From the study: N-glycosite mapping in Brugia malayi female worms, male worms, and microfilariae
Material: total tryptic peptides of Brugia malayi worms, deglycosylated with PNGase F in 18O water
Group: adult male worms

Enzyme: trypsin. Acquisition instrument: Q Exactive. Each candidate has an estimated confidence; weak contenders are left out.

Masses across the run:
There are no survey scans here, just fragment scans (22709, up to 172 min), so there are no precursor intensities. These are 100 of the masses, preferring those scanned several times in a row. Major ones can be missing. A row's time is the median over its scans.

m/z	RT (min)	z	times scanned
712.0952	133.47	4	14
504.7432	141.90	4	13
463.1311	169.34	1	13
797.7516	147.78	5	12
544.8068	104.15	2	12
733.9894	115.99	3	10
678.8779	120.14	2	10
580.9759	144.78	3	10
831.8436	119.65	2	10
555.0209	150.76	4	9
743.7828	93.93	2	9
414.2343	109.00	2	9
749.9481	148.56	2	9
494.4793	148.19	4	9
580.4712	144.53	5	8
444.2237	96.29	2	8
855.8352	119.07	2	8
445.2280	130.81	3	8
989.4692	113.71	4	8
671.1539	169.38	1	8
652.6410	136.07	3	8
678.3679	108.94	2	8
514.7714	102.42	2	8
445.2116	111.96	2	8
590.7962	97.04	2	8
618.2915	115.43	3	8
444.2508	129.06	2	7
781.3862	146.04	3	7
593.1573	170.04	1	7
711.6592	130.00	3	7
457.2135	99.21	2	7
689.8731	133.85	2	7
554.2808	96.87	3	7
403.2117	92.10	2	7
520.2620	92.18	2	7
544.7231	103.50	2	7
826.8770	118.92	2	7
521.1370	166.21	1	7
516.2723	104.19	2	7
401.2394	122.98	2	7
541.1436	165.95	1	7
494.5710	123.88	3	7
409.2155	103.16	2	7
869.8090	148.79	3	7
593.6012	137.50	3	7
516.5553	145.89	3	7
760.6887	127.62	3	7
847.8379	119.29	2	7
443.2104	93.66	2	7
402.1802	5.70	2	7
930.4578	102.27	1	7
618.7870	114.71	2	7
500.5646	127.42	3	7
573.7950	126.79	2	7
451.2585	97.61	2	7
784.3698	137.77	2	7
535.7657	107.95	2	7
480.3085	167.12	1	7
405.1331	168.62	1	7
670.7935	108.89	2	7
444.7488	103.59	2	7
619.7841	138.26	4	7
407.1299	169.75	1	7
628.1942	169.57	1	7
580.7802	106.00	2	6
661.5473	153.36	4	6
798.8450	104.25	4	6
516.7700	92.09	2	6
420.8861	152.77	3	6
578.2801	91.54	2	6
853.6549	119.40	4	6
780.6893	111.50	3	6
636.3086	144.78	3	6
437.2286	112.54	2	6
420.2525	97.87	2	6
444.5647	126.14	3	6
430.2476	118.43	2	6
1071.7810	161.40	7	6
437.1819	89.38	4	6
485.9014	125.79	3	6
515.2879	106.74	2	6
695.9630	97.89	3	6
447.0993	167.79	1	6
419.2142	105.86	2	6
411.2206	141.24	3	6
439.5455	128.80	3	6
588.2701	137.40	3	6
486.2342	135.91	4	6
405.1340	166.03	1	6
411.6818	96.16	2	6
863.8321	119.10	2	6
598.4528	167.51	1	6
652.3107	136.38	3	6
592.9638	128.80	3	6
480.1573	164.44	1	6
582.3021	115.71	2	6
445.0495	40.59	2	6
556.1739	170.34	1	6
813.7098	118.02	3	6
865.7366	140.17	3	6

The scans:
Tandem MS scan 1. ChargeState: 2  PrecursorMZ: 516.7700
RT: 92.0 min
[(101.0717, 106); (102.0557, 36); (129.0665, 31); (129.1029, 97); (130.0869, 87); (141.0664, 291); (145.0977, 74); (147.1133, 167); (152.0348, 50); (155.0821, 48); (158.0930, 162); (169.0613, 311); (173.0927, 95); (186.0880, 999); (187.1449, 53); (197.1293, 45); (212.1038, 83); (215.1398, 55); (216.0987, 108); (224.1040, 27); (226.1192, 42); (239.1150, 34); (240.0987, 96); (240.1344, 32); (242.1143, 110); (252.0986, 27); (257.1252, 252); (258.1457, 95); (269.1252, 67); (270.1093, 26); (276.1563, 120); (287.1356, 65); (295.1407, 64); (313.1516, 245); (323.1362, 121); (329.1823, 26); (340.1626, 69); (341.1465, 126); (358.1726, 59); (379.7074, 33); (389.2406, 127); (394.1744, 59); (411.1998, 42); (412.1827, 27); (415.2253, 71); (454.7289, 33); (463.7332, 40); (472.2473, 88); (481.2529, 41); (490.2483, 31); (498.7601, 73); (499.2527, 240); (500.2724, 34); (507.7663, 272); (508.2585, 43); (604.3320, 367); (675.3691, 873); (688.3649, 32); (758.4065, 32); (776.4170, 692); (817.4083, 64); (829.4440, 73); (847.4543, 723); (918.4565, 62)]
Fragment matches: 147.1133 y1 | 276.1563 y2 | 389.2406 y3 | 604.3320 y5 | 675.3691 y6 | 776.4170 y7 | 847.4543 y8 | 481.2529 y9(2+) | 186.0880 b2 | 257.1252 b3 | 358.1726 b4 | 129.1029 y1-H2O | 130.0869 y1-NH3 | 258.1457 y2-H2O | 500.2724 y4-NH3 | 329.1823 y6-H2O(2+) | 758.4065 y7-H2O | 379.7074 y7-H2O(2+) | 829.4440 y8-H2O | 415.2253 y8-H2O(2+) | 472.2473 y9-H2O(2+) | 169.0613 b2-NH3 | 239.1150 b3-H2O | 240.0987 b3-NH3 | 340.1626 b4-H2O | 341.1465 b4-NH3 | 411.1998 b5-H2O | 412.1827 b5-NH3 | 158.0930 a2 | 507.7663 precursor-H2O(2+) | 508.2585 precursor-NH3(2+) | 145.0977 int(AT-CO) | 155.0821 int(AT-H2O) | 173.0927 int(AT) | 216.0987 int(SQ) | 269.1252 int(NAT-H2O) | 287.1356 int(NAT) | 101.0717 imm. Q | 102.0557 imm. E
Candidate peptides: {"ANATASQLEK": 0.99}
Source protein: Myosin heavy chain B (MHC B), putative (Bm3307, A0A4E9FJB5)

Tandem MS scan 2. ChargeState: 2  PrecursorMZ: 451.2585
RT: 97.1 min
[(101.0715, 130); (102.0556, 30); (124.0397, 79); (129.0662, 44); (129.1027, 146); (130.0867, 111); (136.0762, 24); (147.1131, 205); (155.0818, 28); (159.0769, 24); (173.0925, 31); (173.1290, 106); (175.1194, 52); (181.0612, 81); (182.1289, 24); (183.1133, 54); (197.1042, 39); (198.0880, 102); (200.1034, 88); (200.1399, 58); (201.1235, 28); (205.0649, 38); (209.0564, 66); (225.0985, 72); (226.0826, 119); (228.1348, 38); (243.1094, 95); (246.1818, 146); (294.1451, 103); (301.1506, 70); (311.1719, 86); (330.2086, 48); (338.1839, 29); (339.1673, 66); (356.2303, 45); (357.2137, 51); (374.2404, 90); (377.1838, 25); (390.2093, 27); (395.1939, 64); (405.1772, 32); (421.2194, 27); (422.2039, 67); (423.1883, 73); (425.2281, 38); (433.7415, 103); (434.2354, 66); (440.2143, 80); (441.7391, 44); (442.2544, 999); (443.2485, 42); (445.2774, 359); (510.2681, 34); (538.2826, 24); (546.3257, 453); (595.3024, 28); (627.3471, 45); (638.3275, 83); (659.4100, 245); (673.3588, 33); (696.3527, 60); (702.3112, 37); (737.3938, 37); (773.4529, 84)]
Fragment matches: 147.1131 y1 | 246.1818 y2 | 374.2404 y3 | 445.2774 y4 | 546.3257 y5 | 659.4100 y6 | 330.2086 y6(2+) | 773.4529 y7 | 243.1094 b2 | 129.1027 y1-H2O | 130.0867 y1-NH3 | 356.2303 y3-H2O | 357.2137 y3-NH3 | 225.0985 b2-H2O | 226.0826 b2-NH3 | 338.1839 b3-H2O | 339.1673 b3-NH3 | 440.2143 b4-NH3 | 510.2681 b5-H2O | 638.3275 b6-H2O | 737.3938 b7-H2O | 101.0715 a1 | 442.2544 precursor-H2O(2+) | 155.0818 int(TA-H2O) | 173.0925 int(TA) | 200.1034 int(AQ) | 200.1399 int(NL-CO) | 228.1348 int(NL) | 301.1506 int(TAQ)
Candidate peptides: {"QNLTAQVK": 0.99}
Source protein: BMA-MYO-3 (Bma-myo-3, A0A1P6BIP7)

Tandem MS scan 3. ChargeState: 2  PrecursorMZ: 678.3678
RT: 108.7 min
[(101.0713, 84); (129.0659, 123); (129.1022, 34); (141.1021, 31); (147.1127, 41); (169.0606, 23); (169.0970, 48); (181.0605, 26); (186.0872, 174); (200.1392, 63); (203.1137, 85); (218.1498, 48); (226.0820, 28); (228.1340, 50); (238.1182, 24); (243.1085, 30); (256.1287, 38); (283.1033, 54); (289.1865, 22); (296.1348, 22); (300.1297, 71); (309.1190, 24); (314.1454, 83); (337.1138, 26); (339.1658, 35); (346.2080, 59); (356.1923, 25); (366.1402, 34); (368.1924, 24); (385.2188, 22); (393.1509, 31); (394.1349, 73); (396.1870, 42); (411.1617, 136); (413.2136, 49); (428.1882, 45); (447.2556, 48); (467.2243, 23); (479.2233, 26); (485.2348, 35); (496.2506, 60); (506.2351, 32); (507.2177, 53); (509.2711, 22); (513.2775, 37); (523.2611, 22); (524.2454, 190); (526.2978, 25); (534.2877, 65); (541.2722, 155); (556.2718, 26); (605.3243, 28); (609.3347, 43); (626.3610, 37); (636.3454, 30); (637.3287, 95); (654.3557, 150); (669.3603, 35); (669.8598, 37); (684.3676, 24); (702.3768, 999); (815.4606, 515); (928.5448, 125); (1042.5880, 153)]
Fragment matches: 147.1127 y1 | 218.1498 y2 | 289.1865 y3 | 346.2080 y4 | 447.2556 y5 | 534.2877 y6 | 605.3243 y7 | 702.3768 y8 | 815.4606 y9 | 928.5448 y10 | 1042.5880 y11 | 129.0659 b2 | 186.0872 b3 | 314.1454 b4 | 428.1882 b5 | 541.2722 b6 | 654.3557 b7 | 129.1022 y1-H2O | 200.1392 y2-H2O | 684.3676 y8-H2O | 296.1348 b4-H2O | 411.1617 b5-NH3 | 523.2611 b6-H2O | 524.2454 b6-NH3 | 636.3454 b7-H2O | 637.3287 b7-NH3 | 101.0713 a2 | 513.2775 a6 | 626.3610 a7 | 669.3603 precursor-H2O(2+) | 669.8598 precursor-NH3(2+) | 141.1021 int(PA-CO) | 169.0970 int(PA) | 228.1340 int(NI) | 238.1182 int(PAS-H2O) | 243.1085 int(QN) | 256.1287 int(PAS) | 300.1297 int(GQN) | 356.1923 int(QNI) | 413.2136 int(GQNI) | 485.2348 int(PASTGA)
Candidate peptides: {"GAGQNIIPASTGAAK": 0.99}
Source protein: Glyceraldehyde-3-phosphate dehydrogenase (G3PD, P48812)

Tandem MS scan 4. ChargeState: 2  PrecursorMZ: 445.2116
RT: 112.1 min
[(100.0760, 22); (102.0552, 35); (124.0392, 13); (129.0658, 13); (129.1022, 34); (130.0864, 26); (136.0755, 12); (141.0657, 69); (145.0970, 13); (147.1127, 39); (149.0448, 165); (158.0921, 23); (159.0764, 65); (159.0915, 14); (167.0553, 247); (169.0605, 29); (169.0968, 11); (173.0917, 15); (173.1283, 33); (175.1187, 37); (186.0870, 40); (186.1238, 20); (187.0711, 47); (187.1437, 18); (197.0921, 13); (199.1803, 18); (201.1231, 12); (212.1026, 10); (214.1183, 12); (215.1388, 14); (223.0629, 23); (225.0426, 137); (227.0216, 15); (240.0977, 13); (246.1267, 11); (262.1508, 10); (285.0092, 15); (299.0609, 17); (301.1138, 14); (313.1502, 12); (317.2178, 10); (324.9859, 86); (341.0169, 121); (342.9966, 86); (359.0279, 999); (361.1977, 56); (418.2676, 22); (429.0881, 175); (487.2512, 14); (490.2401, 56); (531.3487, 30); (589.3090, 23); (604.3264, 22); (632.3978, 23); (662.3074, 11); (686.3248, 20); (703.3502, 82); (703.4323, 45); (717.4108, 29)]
Fragment matches: 175.1187 y1 | 361.1977 y2 | 490.2401 y3 | 589.3090 y4 | 703.3502 y5 | 187.0711 b2 | 301.1138 b3 | 158.0921 y1-NH3 | 686.3248 y5-NH3 | 169.0605 b2-H2O | 159.0764 a2 | 102.0552 imm. E | 159.0915 imm. W
Candidate peptides: {"GENVEWR": 0.90}
Source protein: Bm5878 (Bm5878, A0A0H5S4B8)
Probable second peptide in the scan: ANATITGLK (2+, m/z 444.76): 147.1127 y1 | 186.0870 b2 | 317.2178 y3 | 418.2676 y4 | 531.3487 y5 | 632.3978 y6 | 703.4323 y7

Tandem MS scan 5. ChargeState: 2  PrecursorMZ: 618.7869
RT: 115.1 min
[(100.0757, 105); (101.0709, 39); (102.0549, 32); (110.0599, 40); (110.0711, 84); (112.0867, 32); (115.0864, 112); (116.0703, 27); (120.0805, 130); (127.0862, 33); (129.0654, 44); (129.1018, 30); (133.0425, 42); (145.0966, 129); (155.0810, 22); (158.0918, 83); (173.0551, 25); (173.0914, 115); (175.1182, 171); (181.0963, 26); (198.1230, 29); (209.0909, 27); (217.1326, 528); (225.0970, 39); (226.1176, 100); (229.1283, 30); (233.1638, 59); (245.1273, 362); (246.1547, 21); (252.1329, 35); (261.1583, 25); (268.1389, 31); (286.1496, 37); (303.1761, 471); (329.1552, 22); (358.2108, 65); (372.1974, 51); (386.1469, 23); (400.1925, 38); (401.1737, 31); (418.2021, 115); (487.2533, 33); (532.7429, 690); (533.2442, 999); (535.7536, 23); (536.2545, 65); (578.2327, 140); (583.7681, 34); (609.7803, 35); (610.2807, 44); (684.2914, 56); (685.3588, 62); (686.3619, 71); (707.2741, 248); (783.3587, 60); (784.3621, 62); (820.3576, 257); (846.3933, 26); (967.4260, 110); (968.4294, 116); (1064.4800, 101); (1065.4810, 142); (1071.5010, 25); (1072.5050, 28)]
Fragment matches: 175.1182 y1 | 246.1547 y2 | 303.1761 y3 | 418.2021 y4 | 578.2327 y5 | 707.2741 y6 | 820.3576 y7 | 967.4260 y8 | 1064.4800 y9 | 532.7429 y9(2+) | 173.0914 b2 | 158.0918 y1-NH3 | 229.1283 y2-NH3 | 286.1496 y3-NH3 | 400.1925 y4-H2O | 401.1737 y4-NH3 | 155.0810 b2-H2O | 252.1329 b3-H2O | 145.0966 a2 | 609.7803 precursor-H2O(2+) | 101.0709 int(GA-CO) | 129.0654 int(GA) | 173.0551 int(N(+0.98)G) | 217.1326 int(PF-CO) | 233.1638 int(FI-CO) | 245.1273 int(PF) | 261.1583 int(FI) | 358.2108 int(PFI) | 487.2533 int(PFIE) | 102.0549 imm. E | 112.0867 imm. R-NH3 | 120.0805 imm. F | 133.0425 imm. C(cam) | 610.2807 precursor-H2O(2+) isotope | 968.4294 y8 isotope
Candidate peptides: {"ATPFIEC(+57.02)N(+0.98)GAR": 0.99}
Source protein: BMA-LET-2 (Bma-let-2, A0A4E9F237)

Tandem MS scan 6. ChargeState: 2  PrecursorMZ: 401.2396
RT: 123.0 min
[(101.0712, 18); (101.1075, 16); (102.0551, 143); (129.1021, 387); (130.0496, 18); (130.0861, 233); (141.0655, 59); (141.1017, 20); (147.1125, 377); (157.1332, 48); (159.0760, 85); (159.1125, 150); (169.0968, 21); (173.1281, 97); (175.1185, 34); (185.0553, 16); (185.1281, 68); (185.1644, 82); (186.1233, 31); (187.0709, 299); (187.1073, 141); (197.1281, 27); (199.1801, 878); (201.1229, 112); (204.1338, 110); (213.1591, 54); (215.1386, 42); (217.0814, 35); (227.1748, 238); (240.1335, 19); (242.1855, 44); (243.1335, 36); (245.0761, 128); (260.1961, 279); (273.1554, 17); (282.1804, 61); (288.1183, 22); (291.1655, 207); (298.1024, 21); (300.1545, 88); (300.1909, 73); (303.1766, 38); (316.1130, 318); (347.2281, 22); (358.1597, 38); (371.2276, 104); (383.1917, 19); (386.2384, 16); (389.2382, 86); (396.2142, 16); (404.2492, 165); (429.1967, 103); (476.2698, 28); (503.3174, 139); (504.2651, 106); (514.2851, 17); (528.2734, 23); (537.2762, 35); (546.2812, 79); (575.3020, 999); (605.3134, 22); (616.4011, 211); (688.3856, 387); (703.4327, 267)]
Fragment matches: 147.1125 y1 | 260.1961 y2 | 389.2382 y3 | 504.2651 y4 | 575.3020 y5 | 688.3856 y6 | 227.1748 b2 | 129.1021 y1-H2O | 130.0861 y1-NH3 | 242.1855 y2-H2O | 371.2276 y3-H2O | 199.1801 a2 | 157.1332 int(LA-CO) | 159.0760 int(AD-CO) | 185.1281 int(LA) | 187.0709 int(AD) | 215.1386 int(EL-CO) | 217.0814 int(DE-CO) | 243.1335 int(EL) | 245.0761 int(DE) | 298.1024 int(ADE-H2O) | 300.1545 int(LAD) | 316.1130 int(ADE) | 358.1597 int(DEL) | 429.1967 int(LADE) | 101.1075 imm. K | 102.0551 imm. E
Candidate peptides: {"LLADELK": 0.99}
Source protein: Macrophage migration inhibitory factor homolog (Bm1_28435, P91850)

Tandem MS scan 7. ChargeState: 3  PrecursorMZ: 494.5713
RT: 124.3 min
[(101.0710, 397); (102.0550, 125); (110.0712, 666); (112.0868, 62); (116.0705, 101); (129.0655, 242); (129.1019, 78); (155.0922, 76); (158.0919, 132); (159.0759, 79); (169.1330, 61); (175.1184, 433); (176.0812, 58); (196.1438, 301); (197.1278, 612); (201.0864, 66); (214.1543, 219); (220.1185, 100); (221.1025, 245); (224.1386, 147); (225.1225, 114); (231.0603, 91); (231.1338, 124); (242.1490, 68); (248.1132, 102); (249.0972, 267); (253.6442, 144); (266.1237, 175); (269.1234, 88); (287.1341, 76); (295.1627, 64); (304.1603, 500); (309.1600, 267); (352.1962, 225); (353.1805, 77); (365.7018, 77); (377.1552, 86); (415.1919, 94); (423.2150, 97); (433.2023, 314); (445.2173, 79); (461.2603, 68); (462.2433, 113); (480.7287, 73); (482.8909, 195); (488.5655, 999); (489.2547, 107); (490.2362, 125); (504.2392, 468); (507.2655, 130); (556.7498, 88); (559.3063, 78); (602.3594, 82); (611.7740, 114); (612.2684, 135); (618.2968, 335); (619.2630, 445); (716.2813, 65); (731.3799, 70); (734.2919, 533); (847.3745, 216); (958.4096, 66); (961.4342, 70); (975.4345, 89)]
Fragment matches: 175.1184 y1 | 304.1603 y2 | 433.2023 y3 | 504.2392 y4 | 619.2630 y5 | 734.2919 y6 | 847.3745 y7 | 975.4345 y8 | 556.7498 y9(2+) | 242.1490 b2 | 507.2655 b4 | 158.0919 y1-NH3 | 287.1341 y2-NH3 | 415.1919 y3-H2O | 716.2813 y6-H2O | 958.4096 y8-NH3 | 611.7740 y10-H2O(2+) | 612.2684 y10-NH3(2+) | 224.1386 b2-H2O | 225.1225 b2-NH3 | 352.1962 b3-H2O | 353.1805 b3-NH3 | 489.2547 b4-H2O | 490.2362 b4-NH3 | 618.2968 b5-NH3 | 309.1600 b5-H2O(2+) | 731.3799 b6-NH3 | 365.7018 b6-H2O(2+) | 423.2150 b7-H2O(2+) | 961.4342 b8-NH3 | 480.7287 b8-H2O(2+) | 101.0710 a1 | 214.1543 a2 | 488.5655 precursor-H2O(3+) | 201.0864 int(AE) | 231.0603 int(DD) | 266.1237 int(QH) | 102.0550 imm. E | 110.0712 imm. H | 112.0868 imm. R-NH3
Candidate peptides: {"QIQHQLDDAEER": 0.99}
Source protein: BMA-UNC-54 (bma-unc-54.2, A0A0K0JD94)

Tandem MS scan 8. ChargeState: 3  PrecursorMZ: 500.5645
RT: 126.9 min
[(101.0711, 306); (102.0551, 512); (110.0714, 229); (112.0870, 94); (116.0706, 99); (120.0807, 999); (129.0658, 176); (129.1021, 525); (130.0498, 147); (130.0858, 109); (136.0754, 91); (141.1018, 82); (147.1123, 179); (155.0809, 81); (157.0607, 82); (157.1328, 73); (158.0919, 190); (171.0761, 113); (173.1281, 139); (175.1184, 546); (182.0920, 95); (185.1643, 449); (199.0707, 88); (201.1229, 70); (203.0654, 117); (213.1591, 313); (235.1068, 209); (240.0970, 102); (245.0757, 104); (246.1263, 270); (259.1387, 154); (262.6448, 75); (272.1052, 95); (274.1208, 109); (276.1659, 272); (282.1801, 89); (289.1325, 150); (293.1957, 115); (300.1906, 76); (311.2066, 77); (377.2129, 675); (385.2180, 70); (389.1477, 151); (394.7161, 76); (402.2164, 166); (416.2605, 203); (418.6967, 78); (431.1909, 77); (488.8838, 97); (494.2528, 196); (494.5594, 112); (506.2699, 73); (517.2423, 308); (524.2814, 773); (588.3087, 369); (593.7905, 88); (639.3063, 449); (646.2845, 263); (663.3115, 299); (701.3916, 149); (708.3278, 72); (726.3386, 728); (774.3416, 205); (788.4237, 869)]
Fragment matches: 175.1184 y1 | 276.1659 y2 | 377.2129 y3 | 524.2814 y4 | 262.6448 y4(2+) | 639.3063 y5 | 726.3386 y6 | 289.1325 b2 | 402.2164 b3 | 517.2423 b4 | 646.2845 b5 | 774.3416 b6 | 431.1909 b7(2+) | 158.0919 y1-NH3 | 259.1387 y2-NH3 | 506.2699 y4-H2O | 708.3278 y6-H2O | 418.6967 y7-H2O(2+) | 272.1052 b2-NH3 | 494.5594 precursor-H2O(3+) | 203.0654 int(SD) | 245.0757 int(DE) | 246.1263 int(C(+57.02)L-CO) | 274.1208 int(C(+57.02)L) | 389.1477 int(C(+57.02)LD) | 101.0711 imm. Q | 102.0551 imm. E | 112.0870 imm. R-NH3 | 120.0807 imm. F
Candidate peptides: {"KC(+57.02)LDEQSDFTTR": 0.99}
Source protein: Bm3610 (Bm3610, A0A4E9F0A3)
Probable second peptide in the scan: VLSIGDGIAR (2+, m/z 500.79): 213.1591 b2 | 300.1906 b3 | 416.2605 y4 | 588.3087 y6 | 701.3916 y7 | 788.4237 y8

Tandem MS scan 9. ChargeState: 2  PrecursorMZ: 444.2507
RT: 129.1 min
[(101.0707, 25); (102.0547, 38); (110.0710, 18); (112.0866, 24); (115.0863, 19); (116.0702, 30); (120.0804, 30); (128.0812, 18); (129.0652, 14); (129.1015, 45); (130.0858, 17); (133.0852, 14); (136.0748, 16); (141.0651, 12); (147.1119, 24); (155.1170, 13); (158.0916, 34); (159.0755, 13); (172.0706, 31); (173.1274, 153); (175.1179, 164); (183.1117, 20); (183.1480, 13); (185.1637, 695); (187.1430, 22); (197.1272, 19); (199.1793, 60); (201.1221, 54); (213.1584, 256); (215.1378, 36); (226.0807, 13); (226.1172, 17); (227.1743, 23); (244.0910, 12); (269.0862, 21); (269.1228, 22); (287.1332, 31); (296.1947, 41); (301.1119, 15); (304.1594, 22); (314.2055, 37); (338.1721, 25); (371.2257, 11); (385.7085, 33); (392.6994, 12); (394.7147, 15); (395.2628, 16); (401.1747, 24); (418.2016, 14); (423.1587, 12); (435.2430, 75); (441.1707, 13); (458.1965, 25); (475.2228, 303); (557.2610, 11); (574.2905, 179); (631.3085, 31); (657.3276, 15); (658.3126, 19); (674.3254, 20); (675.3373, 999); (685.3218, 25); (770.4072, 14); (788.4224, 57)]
Fragment matches: 175.1179 y1 | 304.1594 y2 | 418.2016 y3 | 475.2228 y4 | 574.2905 y5 | 675.3373 y6 | 338.1721 y6(2+) | 788.4224 y7 | 394.7147 y7(2+) | 213.1584 b2 | 314.2055 b3 | 158.0916 y1-NH3 | 287.1332 y2-NH3 | 401.1747 y3-NH3 | 458.1965 y4-NH3 | 557.2610 y5-NH3 | 657.3276 y6-H2O | 658.3126 y6-NH3 | 770.4072 y7-H2O | 385.7085 y7-H2O(2+) | 296.1947 b3-H2O | 395.2628 b4-H2O | 185.1637 a2 | 435.2430 precursor-H2O(2+) | 172.0706 int(GN) | 173.1274 int(TV-CO) | 183.1117 int(TV-H2O) | 187.1430 int(IT-CO) | 197.1272 int(IT-H2O) | 201.1221 int(TV) | 215.1378 int(IT) | 226.0807 int(NE-H2O) | 244.0910 int(NE) | 301.1119 int(GNE) | 371.2257 int(ITVG) | 102.0547 imm. E | 112.0866 imm. R-NH3
Candidate peptides: {"VITVGNER": 0.99}
Source protein: Actin 1, putative (Bm9237, A0A1P6C3D2)

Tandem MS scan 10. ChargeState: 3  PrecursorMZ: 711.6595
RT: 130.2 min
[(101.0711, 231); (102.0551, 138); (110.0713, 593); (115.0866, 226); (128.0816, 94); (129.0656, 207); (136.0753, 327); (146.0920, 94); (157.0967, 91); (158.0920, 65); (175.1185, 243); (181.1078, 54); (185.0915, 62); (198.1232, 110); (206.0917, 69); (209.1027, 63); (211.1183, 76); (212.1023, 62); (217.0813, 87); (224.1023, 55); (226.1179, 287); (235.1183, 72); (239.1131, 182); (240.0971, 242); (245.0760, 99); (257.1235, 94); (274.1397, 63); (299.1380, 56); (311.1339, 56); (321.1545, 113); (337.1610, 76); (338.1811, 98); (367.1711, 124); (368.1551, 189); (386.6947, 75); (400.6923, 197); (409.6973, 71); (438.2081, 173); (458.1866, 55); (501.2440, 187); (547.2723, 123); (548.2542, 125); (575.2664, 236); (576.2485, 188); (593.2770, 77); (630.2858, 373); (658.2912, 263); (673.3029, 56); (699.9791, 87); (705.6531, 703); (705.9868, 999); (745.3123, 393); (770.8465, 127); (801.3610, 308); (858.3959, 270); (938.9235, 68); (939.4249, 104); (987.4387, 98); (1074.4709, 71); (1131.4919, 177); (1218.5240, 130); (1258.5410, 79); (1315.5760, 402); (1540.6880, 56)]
Fragment matches: 175.1185 y1 | 338.1811 y2 | 501.2440 y3 | 630.2858 y4 | 745.3123 y5 | 858.3959 y6 | 987.4387 y7 | 1074.4709 y8 | 1131.4919 y9 | 1218.5240 y10 | 1315.5760 y11 | 658.2912 y11(2+) | 1540.6880 y13 | 770.8465 y13(2+) | 938.9235 y16(2+) | 257.1235 b2 | 593.2770 b5 | 409.6973 b7(2+) | 158.0920 y1-NH3 | 321.1545 y2-NH3 | 239.1131 b2-H2O | 240.0971 b2-NH3 | 367.1711 b3-H2O | 368.1551 b3-NH3 | 438.2081 b4-H2O | 575.2664 b5-H2O | 576.2485 b5-NH3 | 673.3029 b6-NH3 | 801.3610 b7-NH3 | 400.6923 b7-H2O(2+) | 1258.5410 b12-NH3 | 101.0711 a1 | 705.6531 precursor-H2O(3+) | 705.9868 precursor-NH3(3+) | 157.0967 int(PS-CO) | 181.1078 int(AH-CO) | 185.0915 int(PS) | 198.1232 int(PQ-CO) | 209.1027 int(AH) | 217.0813 int(SE) | 226.1179 int(PQ) | 235.1183 int(HP) | 245.0760 int(DE) | 337.1610 int(QAH) | 458.1866 int(PSGSE) | 102.0551 imm. E | 110.0713 imm. H | 136.0753 imm. Y | 939.4249 y16(2+) isotope
Candidate peptides: {"QQQAHPQPSGSELDEYYR": 0.99}
Source protein: Thrombospondin type 1 domain containing protein (Bm7870, A0A4E9EZP8)

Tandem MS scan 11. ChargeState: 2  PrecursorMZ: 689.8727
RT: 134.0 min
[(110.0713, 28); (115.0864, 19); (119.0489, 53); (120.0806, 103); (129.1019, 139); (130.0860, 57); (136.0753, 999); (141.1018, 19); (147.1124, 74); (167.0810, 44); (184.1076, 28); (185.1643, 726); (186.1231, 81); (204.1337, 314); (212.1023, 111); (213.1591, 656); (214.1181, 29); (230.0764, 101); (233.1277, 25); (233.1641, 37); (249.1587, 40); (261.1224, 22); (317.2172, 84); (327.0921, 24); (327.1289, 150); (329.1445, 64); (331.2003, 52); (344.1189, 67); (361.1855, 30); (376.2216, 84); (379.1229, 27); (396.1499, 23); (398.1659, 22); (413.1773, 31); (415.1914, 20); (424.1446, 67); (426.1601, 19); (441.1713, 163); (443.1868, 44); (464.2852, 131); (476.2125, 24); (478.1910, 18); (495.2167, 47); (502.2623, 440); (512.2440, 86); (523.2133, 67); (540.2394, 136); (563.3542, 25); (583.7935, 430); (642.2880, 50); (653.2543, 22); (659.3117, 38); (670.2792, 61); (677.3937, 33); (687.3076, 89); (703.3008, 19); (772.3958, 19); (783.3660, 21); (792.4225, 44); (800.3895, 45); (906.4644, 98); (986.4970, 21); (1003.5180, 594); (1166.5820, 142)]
Fragment matches: 147.1124 y1 | 204.1337 y2 | 317.2172 y3 | 464.2852 y4 | 563.3542 y5 | 677.3937 y6 | 792.4225 y7 | 906.4644 y8 | 1003.5180 y9 | 502.2623 y9(2+) | 1166.5820 y10 | 583.7935 y10(2+) | 213.1591 b2 | 376.2216 b3 | 129.1019 y1-H2O | 130.0860 y1-NH3 | 186.1231 y2-H2O | 986.4970 y9-NH3 | 185.1643 a2 | 184.1076 int(PN-CO) | 212.1023 int(PN) | 214.1181 int(NV) | 230.0764 int(ND) | 233.1277 int(YP-CO) | 261.1224 int(YP) | 327.1289 int(PND) | 329.1445 int(DNV) | 344.1189 int(NDN) | 361.1855 int(NVF) | 441.1713 int(PNDN) | 443.1868 int(NDNV) | 476.2125 int(DNVF) | 540.2394 int(PNDNV) | 687.3076 int(PNDNVF) | 120.0806 imm. F | 136.0753 imm. Y
Candidate peptides: {"VLYPNDNVFIGK": 0.99}
Source protein: Alpha-1,4 glucan phosphorylase (bma-pygl-1, A0A0K0JKZ9)

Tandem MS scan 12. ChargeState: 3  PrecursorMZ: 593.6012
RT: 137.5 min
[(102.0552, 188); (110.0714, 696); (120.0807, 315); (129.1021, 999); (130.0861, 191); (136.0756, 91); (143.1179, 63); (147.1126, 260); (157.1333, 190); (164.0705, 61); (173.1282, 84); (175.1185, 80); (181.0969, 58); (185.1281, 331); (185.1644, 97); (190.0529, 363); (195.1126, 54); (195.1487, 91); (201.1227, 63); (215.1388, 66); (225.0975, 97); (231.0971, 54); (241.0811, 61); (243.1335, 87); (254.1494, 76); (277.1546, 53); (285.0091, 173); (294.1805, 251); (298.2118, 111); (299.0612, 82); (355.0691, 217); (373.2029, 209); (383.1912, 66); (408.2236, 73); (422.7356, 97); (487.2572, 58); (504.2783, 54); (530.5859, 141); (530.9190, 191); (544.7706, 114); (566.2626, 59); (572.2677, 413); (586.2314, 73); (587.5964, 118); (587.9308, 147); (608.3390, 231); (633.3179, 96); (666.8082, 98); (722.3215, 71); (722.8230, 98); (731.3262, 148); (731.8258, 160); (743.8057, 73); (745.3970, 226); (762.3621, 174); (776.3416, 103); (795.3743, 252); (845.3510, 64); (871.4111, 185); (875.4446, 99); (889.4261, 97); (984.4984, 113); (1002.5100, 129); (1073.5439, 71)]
Fragment matches: 147.1126 y1 | 294.1805 y2 | 408.2236 y3 | 608.3390 y5 | 745.3970 y6 | 373.2029 y6(2+) | 422.7356 y7(2+) | 487.2572 y8(2+) | 544.7706 y9(2+) | 666.8082 y11(2+) | 731.3262 y12(2+) | 795.3743 y13(2+) | 530.5859 y13(3+) | 190.0529 b1 | 586.2314 b9(2+) | 129.1021 y1-H2O | 130.0861 y1-NH3 | 277.1546 y2-NH3 | 504.2783 y4-NH3 | 722.3215 y12-H2O(2+) | 254.1494 b2-CH4SO | 383.1912 b3-CH4SO | 572.2677 precursor-CH4SO(3+) | 587.5964 precursor-H2O(3+) | 587.9308 precursor-NH3(3+) | 173.1282 int(SI-CO) | 201.1227 int(SI) | 225.0975 int(HS) | 102.0552 imm. E | 110.0714 imm. H | 120.0807 imm. F | 530.9190 y13(3+) isotope | 722.8230 y12-H2O(2+) isotope | 731.8258 y12(2+) isotope
Candidate peptides: {"(+42.01)-M(+15.99)KEEDDEVHSINFK": 0.99}
Source protein: Pyruvate kinase (Bma-pyk-1, A0A0K0JAY7)

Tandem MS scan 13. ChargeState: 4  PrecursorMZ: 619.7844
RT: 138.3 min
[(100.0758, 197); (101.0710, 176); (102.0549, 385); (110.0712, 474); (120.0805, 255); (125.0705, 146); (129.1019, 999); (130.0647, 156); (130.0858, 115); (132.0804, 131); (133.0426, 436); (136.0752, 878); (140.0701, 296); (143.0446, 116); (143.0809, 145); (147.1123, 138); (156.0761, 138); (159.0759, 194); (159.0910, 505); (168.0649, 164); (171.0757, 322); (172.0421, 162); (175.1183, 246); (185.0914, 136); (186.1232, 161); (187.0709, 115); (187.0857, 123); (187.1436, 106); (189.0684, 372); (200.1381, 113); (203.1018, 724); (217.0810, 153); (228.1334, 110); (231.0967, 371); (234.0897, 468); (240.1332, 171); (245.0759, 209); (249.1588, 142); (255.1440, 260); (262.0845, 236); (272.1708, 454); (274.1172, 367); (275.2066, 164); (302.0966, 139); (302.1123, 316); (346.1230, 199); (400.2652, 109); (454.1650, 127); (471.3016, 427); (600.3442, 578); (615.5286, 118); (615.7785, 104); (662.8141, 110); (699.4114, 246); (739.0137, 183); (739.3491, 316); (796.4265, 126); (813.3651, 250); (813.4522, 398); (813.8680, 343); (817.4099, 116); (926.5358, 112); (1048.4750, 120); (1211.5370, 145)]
Fragment matches: 175.1183 y1 | 272.1708 y2 | 400.2652 y3 | 471.3016 y4 | 600.3442 y5 | 699.4114 y6 | 813.4522 y7 | 926.5358 y8 | 817.4099 y15(2+) | 739.0137 y21(3+) | 262.0845 b2 | 255.1440 y2-NH3 | 796.4265 y7-NH3 | 133.0426 a1 | 234.0897 a2 | 615.5286 precursor-NH3(4+) | 101.0710 imm. Q | 102.0549 imm. E | 110.0712 imm. H | 120.0805 imm. F | 615.7785 precursor-NH3(4+) isotope | 739.3491 y21(3+) isotope
Candidate peptides: {"C(+57.02)TGSGDHQFATDDGTLNVEAKPR": 0.90}
Source protein: UNC-52/Perlecan, putative (Bm8494, A0A4E9FES7)

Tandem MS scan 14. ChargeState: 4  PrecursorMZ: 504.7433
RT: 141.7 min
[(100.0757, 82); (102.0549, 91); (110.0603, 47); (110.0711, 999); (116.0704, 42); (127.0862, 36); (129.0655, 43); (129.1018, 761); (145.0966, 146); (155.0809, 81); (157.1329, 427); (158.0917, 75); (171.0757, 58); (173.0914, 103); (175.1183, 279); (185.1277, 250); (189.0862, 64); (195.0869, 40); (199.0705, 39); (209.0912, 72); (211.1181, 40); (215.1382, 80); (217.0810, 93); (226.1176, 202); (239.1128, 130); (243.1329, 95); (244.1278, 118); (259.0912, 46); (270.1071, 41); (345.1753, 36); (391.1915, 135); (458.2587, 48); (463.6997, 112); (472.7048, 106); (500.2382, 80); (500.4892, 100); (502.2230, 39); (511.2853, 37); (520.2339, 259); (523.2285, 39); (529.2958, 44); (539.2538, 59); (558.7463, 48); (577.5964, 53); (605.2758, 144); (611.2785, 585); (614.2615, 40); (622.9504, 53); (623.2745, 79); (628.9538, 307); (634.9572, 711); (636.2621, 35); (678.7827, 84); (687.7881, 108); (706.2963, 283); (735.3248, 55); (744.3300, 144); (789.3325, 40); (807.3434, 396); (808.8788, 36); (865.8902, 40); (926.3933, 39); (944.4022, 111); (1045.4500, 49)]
Fragment matches: 175.1183 y1 | 391.1915 y3 | 520.2339 y4 | 706.2963 y6 | 807.3434 y7 | 944.4022 y8 | 472.7048 y8(2+) | 1045.4500 y9 | 523.2285 y9(2+) | 558.7463 y10(2+) | 687.7881 y12(2+) | 744.3300 y13(2+) | 539.2538 y14(3+) | 865.8902 y15(2+) | 577.5964 y15(3+) | 611.2785 y16(3+) | 634.9572 y17(3+) | 185.1277 b2 | 529.2958 b5 | 158.0917 y1-NH3 | 502.2230 y4-H2O | 789.3325 y7-H2O | 926.3933 y8-H2O | 463.6997 y8-H2O(2+) | 614.2615 y11-H2O(2+) | 678.7827 y12-H2O(2+) | 735.3248 y13-H2O(2+) | 511.2853 b5-H2O | 157.1329 a2 | 500.2382 precursor-H2O(4+) | 500.4892 precursor-NH3(4+) | 145.0966 int(AT-CO) | 155.0809 int(AT-H2O) | 173.0914 int(AT) | 189.0862 int(TD-CO) | 199.0705 int(TD-H2O) | 211.1181 int(TH-CO) | 215.1382 int(LE-CO) | 217.0810 int(TD) | 239.1128 int(TH) | 243.1329 int(LE) | 244.1278 int(DK) | 259.0912 int(EE) | 345.1753 int(TDK) | 458.2587 int(TDKL) | 102.0549 imm. E | 110.0711 imm. H
Candidate peptides: {"IATDKLEEATHTADESER": 0.99}
Source protein: BMA-LEV-11, isoform e (Bma-lev-11, A0A0J9YBS9)

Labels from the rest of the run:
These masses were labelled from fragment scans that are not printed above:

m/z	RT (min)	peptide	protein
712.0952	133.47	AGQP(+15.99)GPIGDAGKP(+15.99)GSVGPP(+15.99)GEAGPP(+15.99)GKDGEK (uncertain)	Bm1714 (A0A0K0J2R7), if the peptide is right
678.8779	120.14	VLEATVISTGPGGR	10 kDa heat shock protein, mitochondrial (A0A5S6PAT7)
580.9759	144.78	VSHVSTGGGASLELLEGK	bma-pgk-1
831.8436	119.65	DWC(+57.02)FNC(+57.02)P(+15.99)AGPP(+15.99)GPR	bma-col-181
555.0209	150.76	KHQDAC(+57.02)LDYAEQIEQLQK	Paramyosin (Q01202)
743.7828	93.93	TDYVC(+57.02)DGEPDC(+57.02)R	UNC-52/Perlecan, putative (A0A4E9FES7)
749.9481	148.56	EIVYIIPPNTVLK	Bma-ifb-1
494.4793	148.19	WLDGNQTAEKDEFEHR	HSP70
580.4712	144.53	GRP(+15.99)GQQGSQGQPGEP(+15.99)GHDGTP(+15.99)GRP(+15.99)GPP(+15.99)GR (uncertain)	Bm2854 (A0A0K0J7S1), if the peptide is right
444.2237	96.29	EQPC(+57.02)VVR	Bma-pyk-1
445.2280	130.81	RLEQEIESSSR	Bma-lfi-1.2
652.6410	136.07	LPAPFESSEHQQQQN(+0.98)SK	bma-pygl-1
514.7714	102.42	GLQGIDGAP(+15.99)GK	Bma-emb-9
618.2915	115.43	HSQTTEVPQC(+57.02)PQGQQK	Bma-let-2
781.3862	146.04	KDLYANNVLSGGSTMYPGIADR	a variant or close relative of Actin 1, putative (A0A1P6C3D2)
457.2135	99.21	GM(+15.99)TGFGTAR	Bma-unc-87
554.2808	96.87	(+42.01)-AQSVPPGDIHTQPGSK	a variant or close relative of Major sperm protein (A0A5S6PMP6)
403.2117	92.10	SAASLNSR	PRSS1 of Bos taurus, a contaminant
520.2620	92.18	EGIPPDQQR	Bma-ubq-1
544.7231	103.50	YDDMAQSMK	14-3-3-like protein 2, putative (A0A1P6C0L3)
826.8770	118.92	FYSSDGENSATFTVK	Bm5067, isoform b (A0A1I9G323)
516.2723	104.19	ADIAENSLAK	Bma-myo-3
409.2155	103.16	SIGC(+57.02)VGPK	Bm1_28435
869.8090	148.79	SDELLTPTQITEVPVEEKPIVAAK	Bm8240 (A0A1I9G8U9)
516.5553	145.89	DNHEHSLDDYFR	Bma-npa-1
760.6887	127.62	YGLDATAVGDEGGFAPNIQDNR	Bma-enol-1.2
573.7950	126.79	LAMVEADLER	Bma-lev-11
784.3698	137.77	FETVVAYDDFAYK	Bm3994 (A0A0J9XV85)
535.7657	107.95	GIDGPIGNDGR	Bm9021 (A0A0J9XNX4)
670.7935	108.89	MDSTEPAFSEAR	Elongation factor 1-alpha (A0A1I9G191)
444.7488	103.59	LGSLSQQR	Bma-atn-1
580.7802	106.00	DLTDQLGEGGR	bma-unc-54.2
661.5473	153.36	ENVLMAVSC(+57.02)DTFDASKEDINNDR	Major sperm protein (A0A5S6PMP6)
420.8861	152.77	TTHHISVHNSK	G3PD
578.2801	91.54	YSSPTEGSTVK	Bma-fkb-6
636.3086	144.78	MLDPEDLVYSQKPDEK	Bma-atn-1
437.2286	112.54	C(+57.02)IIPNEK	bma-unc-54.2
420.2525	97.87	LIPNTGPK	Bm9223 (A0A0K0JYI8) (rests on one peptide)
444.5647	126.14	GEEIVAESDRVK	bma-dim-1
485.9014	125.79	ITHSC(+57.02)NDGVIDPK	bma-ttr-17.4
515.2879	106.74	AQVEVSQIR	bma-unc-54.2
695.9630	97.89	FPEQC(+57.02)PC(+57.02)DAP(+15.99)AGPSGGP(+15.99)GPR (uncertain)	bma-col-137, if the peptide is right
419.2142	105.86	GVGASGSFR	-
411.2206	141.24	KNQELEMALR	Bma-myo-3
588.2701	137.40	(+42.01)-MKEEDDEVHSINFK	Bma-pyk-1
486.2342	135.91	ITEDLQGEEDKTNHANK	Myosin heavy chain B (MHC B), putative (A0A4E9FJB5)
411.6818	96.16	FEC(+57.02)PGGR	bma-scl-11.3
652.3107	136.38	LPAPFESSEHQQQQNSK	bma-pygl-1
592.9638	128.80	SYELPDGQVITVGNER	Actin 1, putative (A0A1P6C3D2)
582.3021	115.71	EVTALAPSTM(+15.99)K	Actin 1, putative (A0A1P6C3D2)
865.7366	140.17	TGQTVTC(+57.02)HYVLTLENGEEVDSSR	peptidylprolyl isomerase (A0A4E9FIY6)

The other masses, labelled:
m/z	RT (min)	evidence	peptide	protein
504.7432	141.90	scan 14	IATDKLEEATHTADESER	Bma-lev-11
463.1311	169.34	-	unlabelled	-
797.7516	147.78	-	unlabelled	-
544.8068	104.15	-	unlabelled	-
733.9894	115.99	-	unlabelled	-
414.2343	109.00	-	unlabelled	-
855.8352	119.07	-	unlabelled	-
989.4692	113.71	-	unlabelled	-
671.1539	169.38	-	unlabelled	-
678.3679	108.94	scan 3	GAGQNIIPASTGAAK	G3PD
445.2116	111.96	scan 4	GENVEWR	Bm5878 (A0A0H5S4B8)
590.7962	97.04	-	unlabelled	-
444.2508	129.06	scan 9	VITVGNER	Actin 1, putative (A0A1P6C3D2)
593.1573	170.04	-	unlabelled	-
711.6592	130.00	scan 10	QQQAHPQPSGSELDEYYR	Thrombospondin type 1 domain containing protein (A0A4E9EZP8)
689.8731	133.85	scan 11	VLYPNDNVFIGK	bma-pygl-1
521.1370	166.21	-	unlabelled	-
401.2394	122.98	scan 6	LLADELK	Bm1_28435
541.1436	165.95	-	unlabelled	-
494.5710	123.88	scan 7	QIQHQLDDAEER	bma-unc-54.2
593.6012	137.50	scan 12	(+42.01)-M(+15.99)KEEDDEVHSINFK	Bma-pyk-1
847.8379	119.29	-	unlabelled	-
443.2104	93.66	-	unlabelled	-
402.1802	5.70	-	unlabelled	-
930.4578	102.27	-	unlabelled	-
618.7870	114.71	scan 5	ATPFIEC(+57.02)N(+0.98)GAR	Bma-let-2
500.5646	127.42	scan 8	KC(+57.02)LDEQSDFTTR	Bm3610 (A0A4E9F0A3)
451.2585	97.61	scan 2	QNLTAQVK	Bma-myo-3
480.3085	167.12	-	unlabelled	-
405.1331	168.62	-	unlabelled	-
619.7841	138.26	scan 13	C(+57.02)TGSGDHQFATDDGTLNVEAKPR	UNC-52/Perlecan, putative (A0A4E9FES7)
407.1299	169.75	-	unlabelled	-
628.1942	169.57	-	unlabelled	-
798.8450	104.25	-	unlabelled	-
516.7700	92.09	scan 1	ANATASQLEK	Myosin heavy chain B (MHC B), putative (A0A4E9FJB5)
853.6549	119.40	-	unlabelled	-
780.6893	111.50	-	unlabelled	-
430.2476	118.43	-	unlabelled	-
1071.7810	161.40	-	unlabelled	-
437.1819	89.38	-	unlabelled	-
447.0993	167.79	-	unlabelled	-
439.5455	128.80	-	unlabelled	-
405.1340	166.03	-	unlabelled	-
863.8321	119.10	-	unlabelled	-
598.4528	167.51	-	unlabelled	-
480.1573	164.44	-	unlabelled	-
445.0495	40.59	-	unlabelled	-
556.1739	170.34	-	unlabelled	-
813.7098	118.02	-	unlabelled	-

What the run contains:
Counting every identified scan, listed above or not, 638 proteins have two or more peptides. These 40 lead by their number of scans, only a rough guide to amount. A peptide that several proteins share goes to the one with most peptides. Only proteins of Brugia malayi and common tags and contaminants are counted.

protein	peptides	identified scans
BMA-MYO-3 (Bma-myo-3, A0A1P6BIP7)	125	447
BMA-UNC-54 (bma-unc-54.2, A0A0K0JD94)	117	395
UNC-52/Perlecan, putative (Bm8494, A0A4E9FES7)	115	316
Myosin heavy chain B (MHC B), putative (Bm3307, A0A4E9FJB5)	103	315
Actin 1, putative (Bm9237, A0A1P6C3D2)	42	211
Prion-like-, putative (Bma-ketn-1, A0A4E9FQM8)	105	205
Paramyosin (Q01202)	66	192
Major antigen, putative (Bma-lfi-1.1, A0A4E9FCT2)	96	183
non-specific serine/threonine protein kinase (bma-unc-22, A0A0K0JSP5)	129	180
Major antigen (Bma-lfi-1.2, A0A4E9EQ38)	83	156
BMA-UNC-87, isoform b (Bma-unc-87, A0A5S6PJF5)	31	155
Major sperm protein (A0A5S6PMP6)	25	153
Immunoglobulin I-set domain containing protein (Bm2092, A0A4E9FFJ6)	110	142
Bm4284, isoform b (bma-tnt-2.1, A0A0H5S7W2)	35	108
BMA-LEV-11, isoform e (Bma-lev-11, A0A0J9YBS9)	24	108
BMA-IFB-1, isoform c (Bma-ifb-1, A0A1P6BX56)	42	106
Uncharacterized protein (Bm12386, A0A4E9F1V6)	51	94
Heat shock 70 kDa protein (HSP70, P27541)	26	92
Bm3908 (Bm3908, A0A0H5SA23)	28	85
Bm9021 (Bm1_13015, A0A0J9XNX4)	10	79
Pyruvate kinase (Bma-pyk-1, A0A0K0JAY7)	24	78
Phosphoglycerate kinase (bma-pgk-1, A0A0H5S3P5)	28	77
Enolase (Bma-enol-1.2, A0A4E9FFQ5)	22	76
Fructose-bisphosphate aldolase (bma-aldo-1, A0A0H5S7G0)	21	74
Bm5950, isoform a (Bm5950, A0A0J9XPZ5)	38	69
Bm2854 (Bm2854, A0A0K0J7S1)	9	68
Alpha-1,4 glucan phosphorylase (bma-pygl-1, A0A0K0JKZ9)	21	67
BMA-DIM-1 (bma-dim-1, A0A0K0J5A2)	24	65
Fibronectin type III domain containing protein (Bm4801, A0A7I4KJM1)	50	64
Glyceraldehyde-3-phosphate dehydrogenase (G3PD, P48812)	19	64
14-3-3-like protein 2, putative (Bm4259, A0A1P6C0L3)	23	63
Bm11071 (bma-col-181, A0A0K0IQI8)	6	62
Calcium-transporting ATPase (bma-sca-1, A0A0I9R347)	29	59
Thrombospondin type 1 domain containing protein (Bm7870, A0A4E9EZP8)	15	59
Tropomyosin (Bma-lev-11, A0A4E9FPA0)	12	59
Serine protease 1 (PRSS1, P00760, Bos taurus), a common contaminant	17	58
Heat shock protein 90 (bma-hsp-90, A0A0H5S7Y7)	26	57
Elongation factor 1-alpha (Bm5195, A0A1I9G191)	15	56
Vitellogenin domain-containing protein (Bm14109, A0A4E9FEZ1)	34	53
Bm6990 (Bm6990, A0A1U7F3R9)	35	52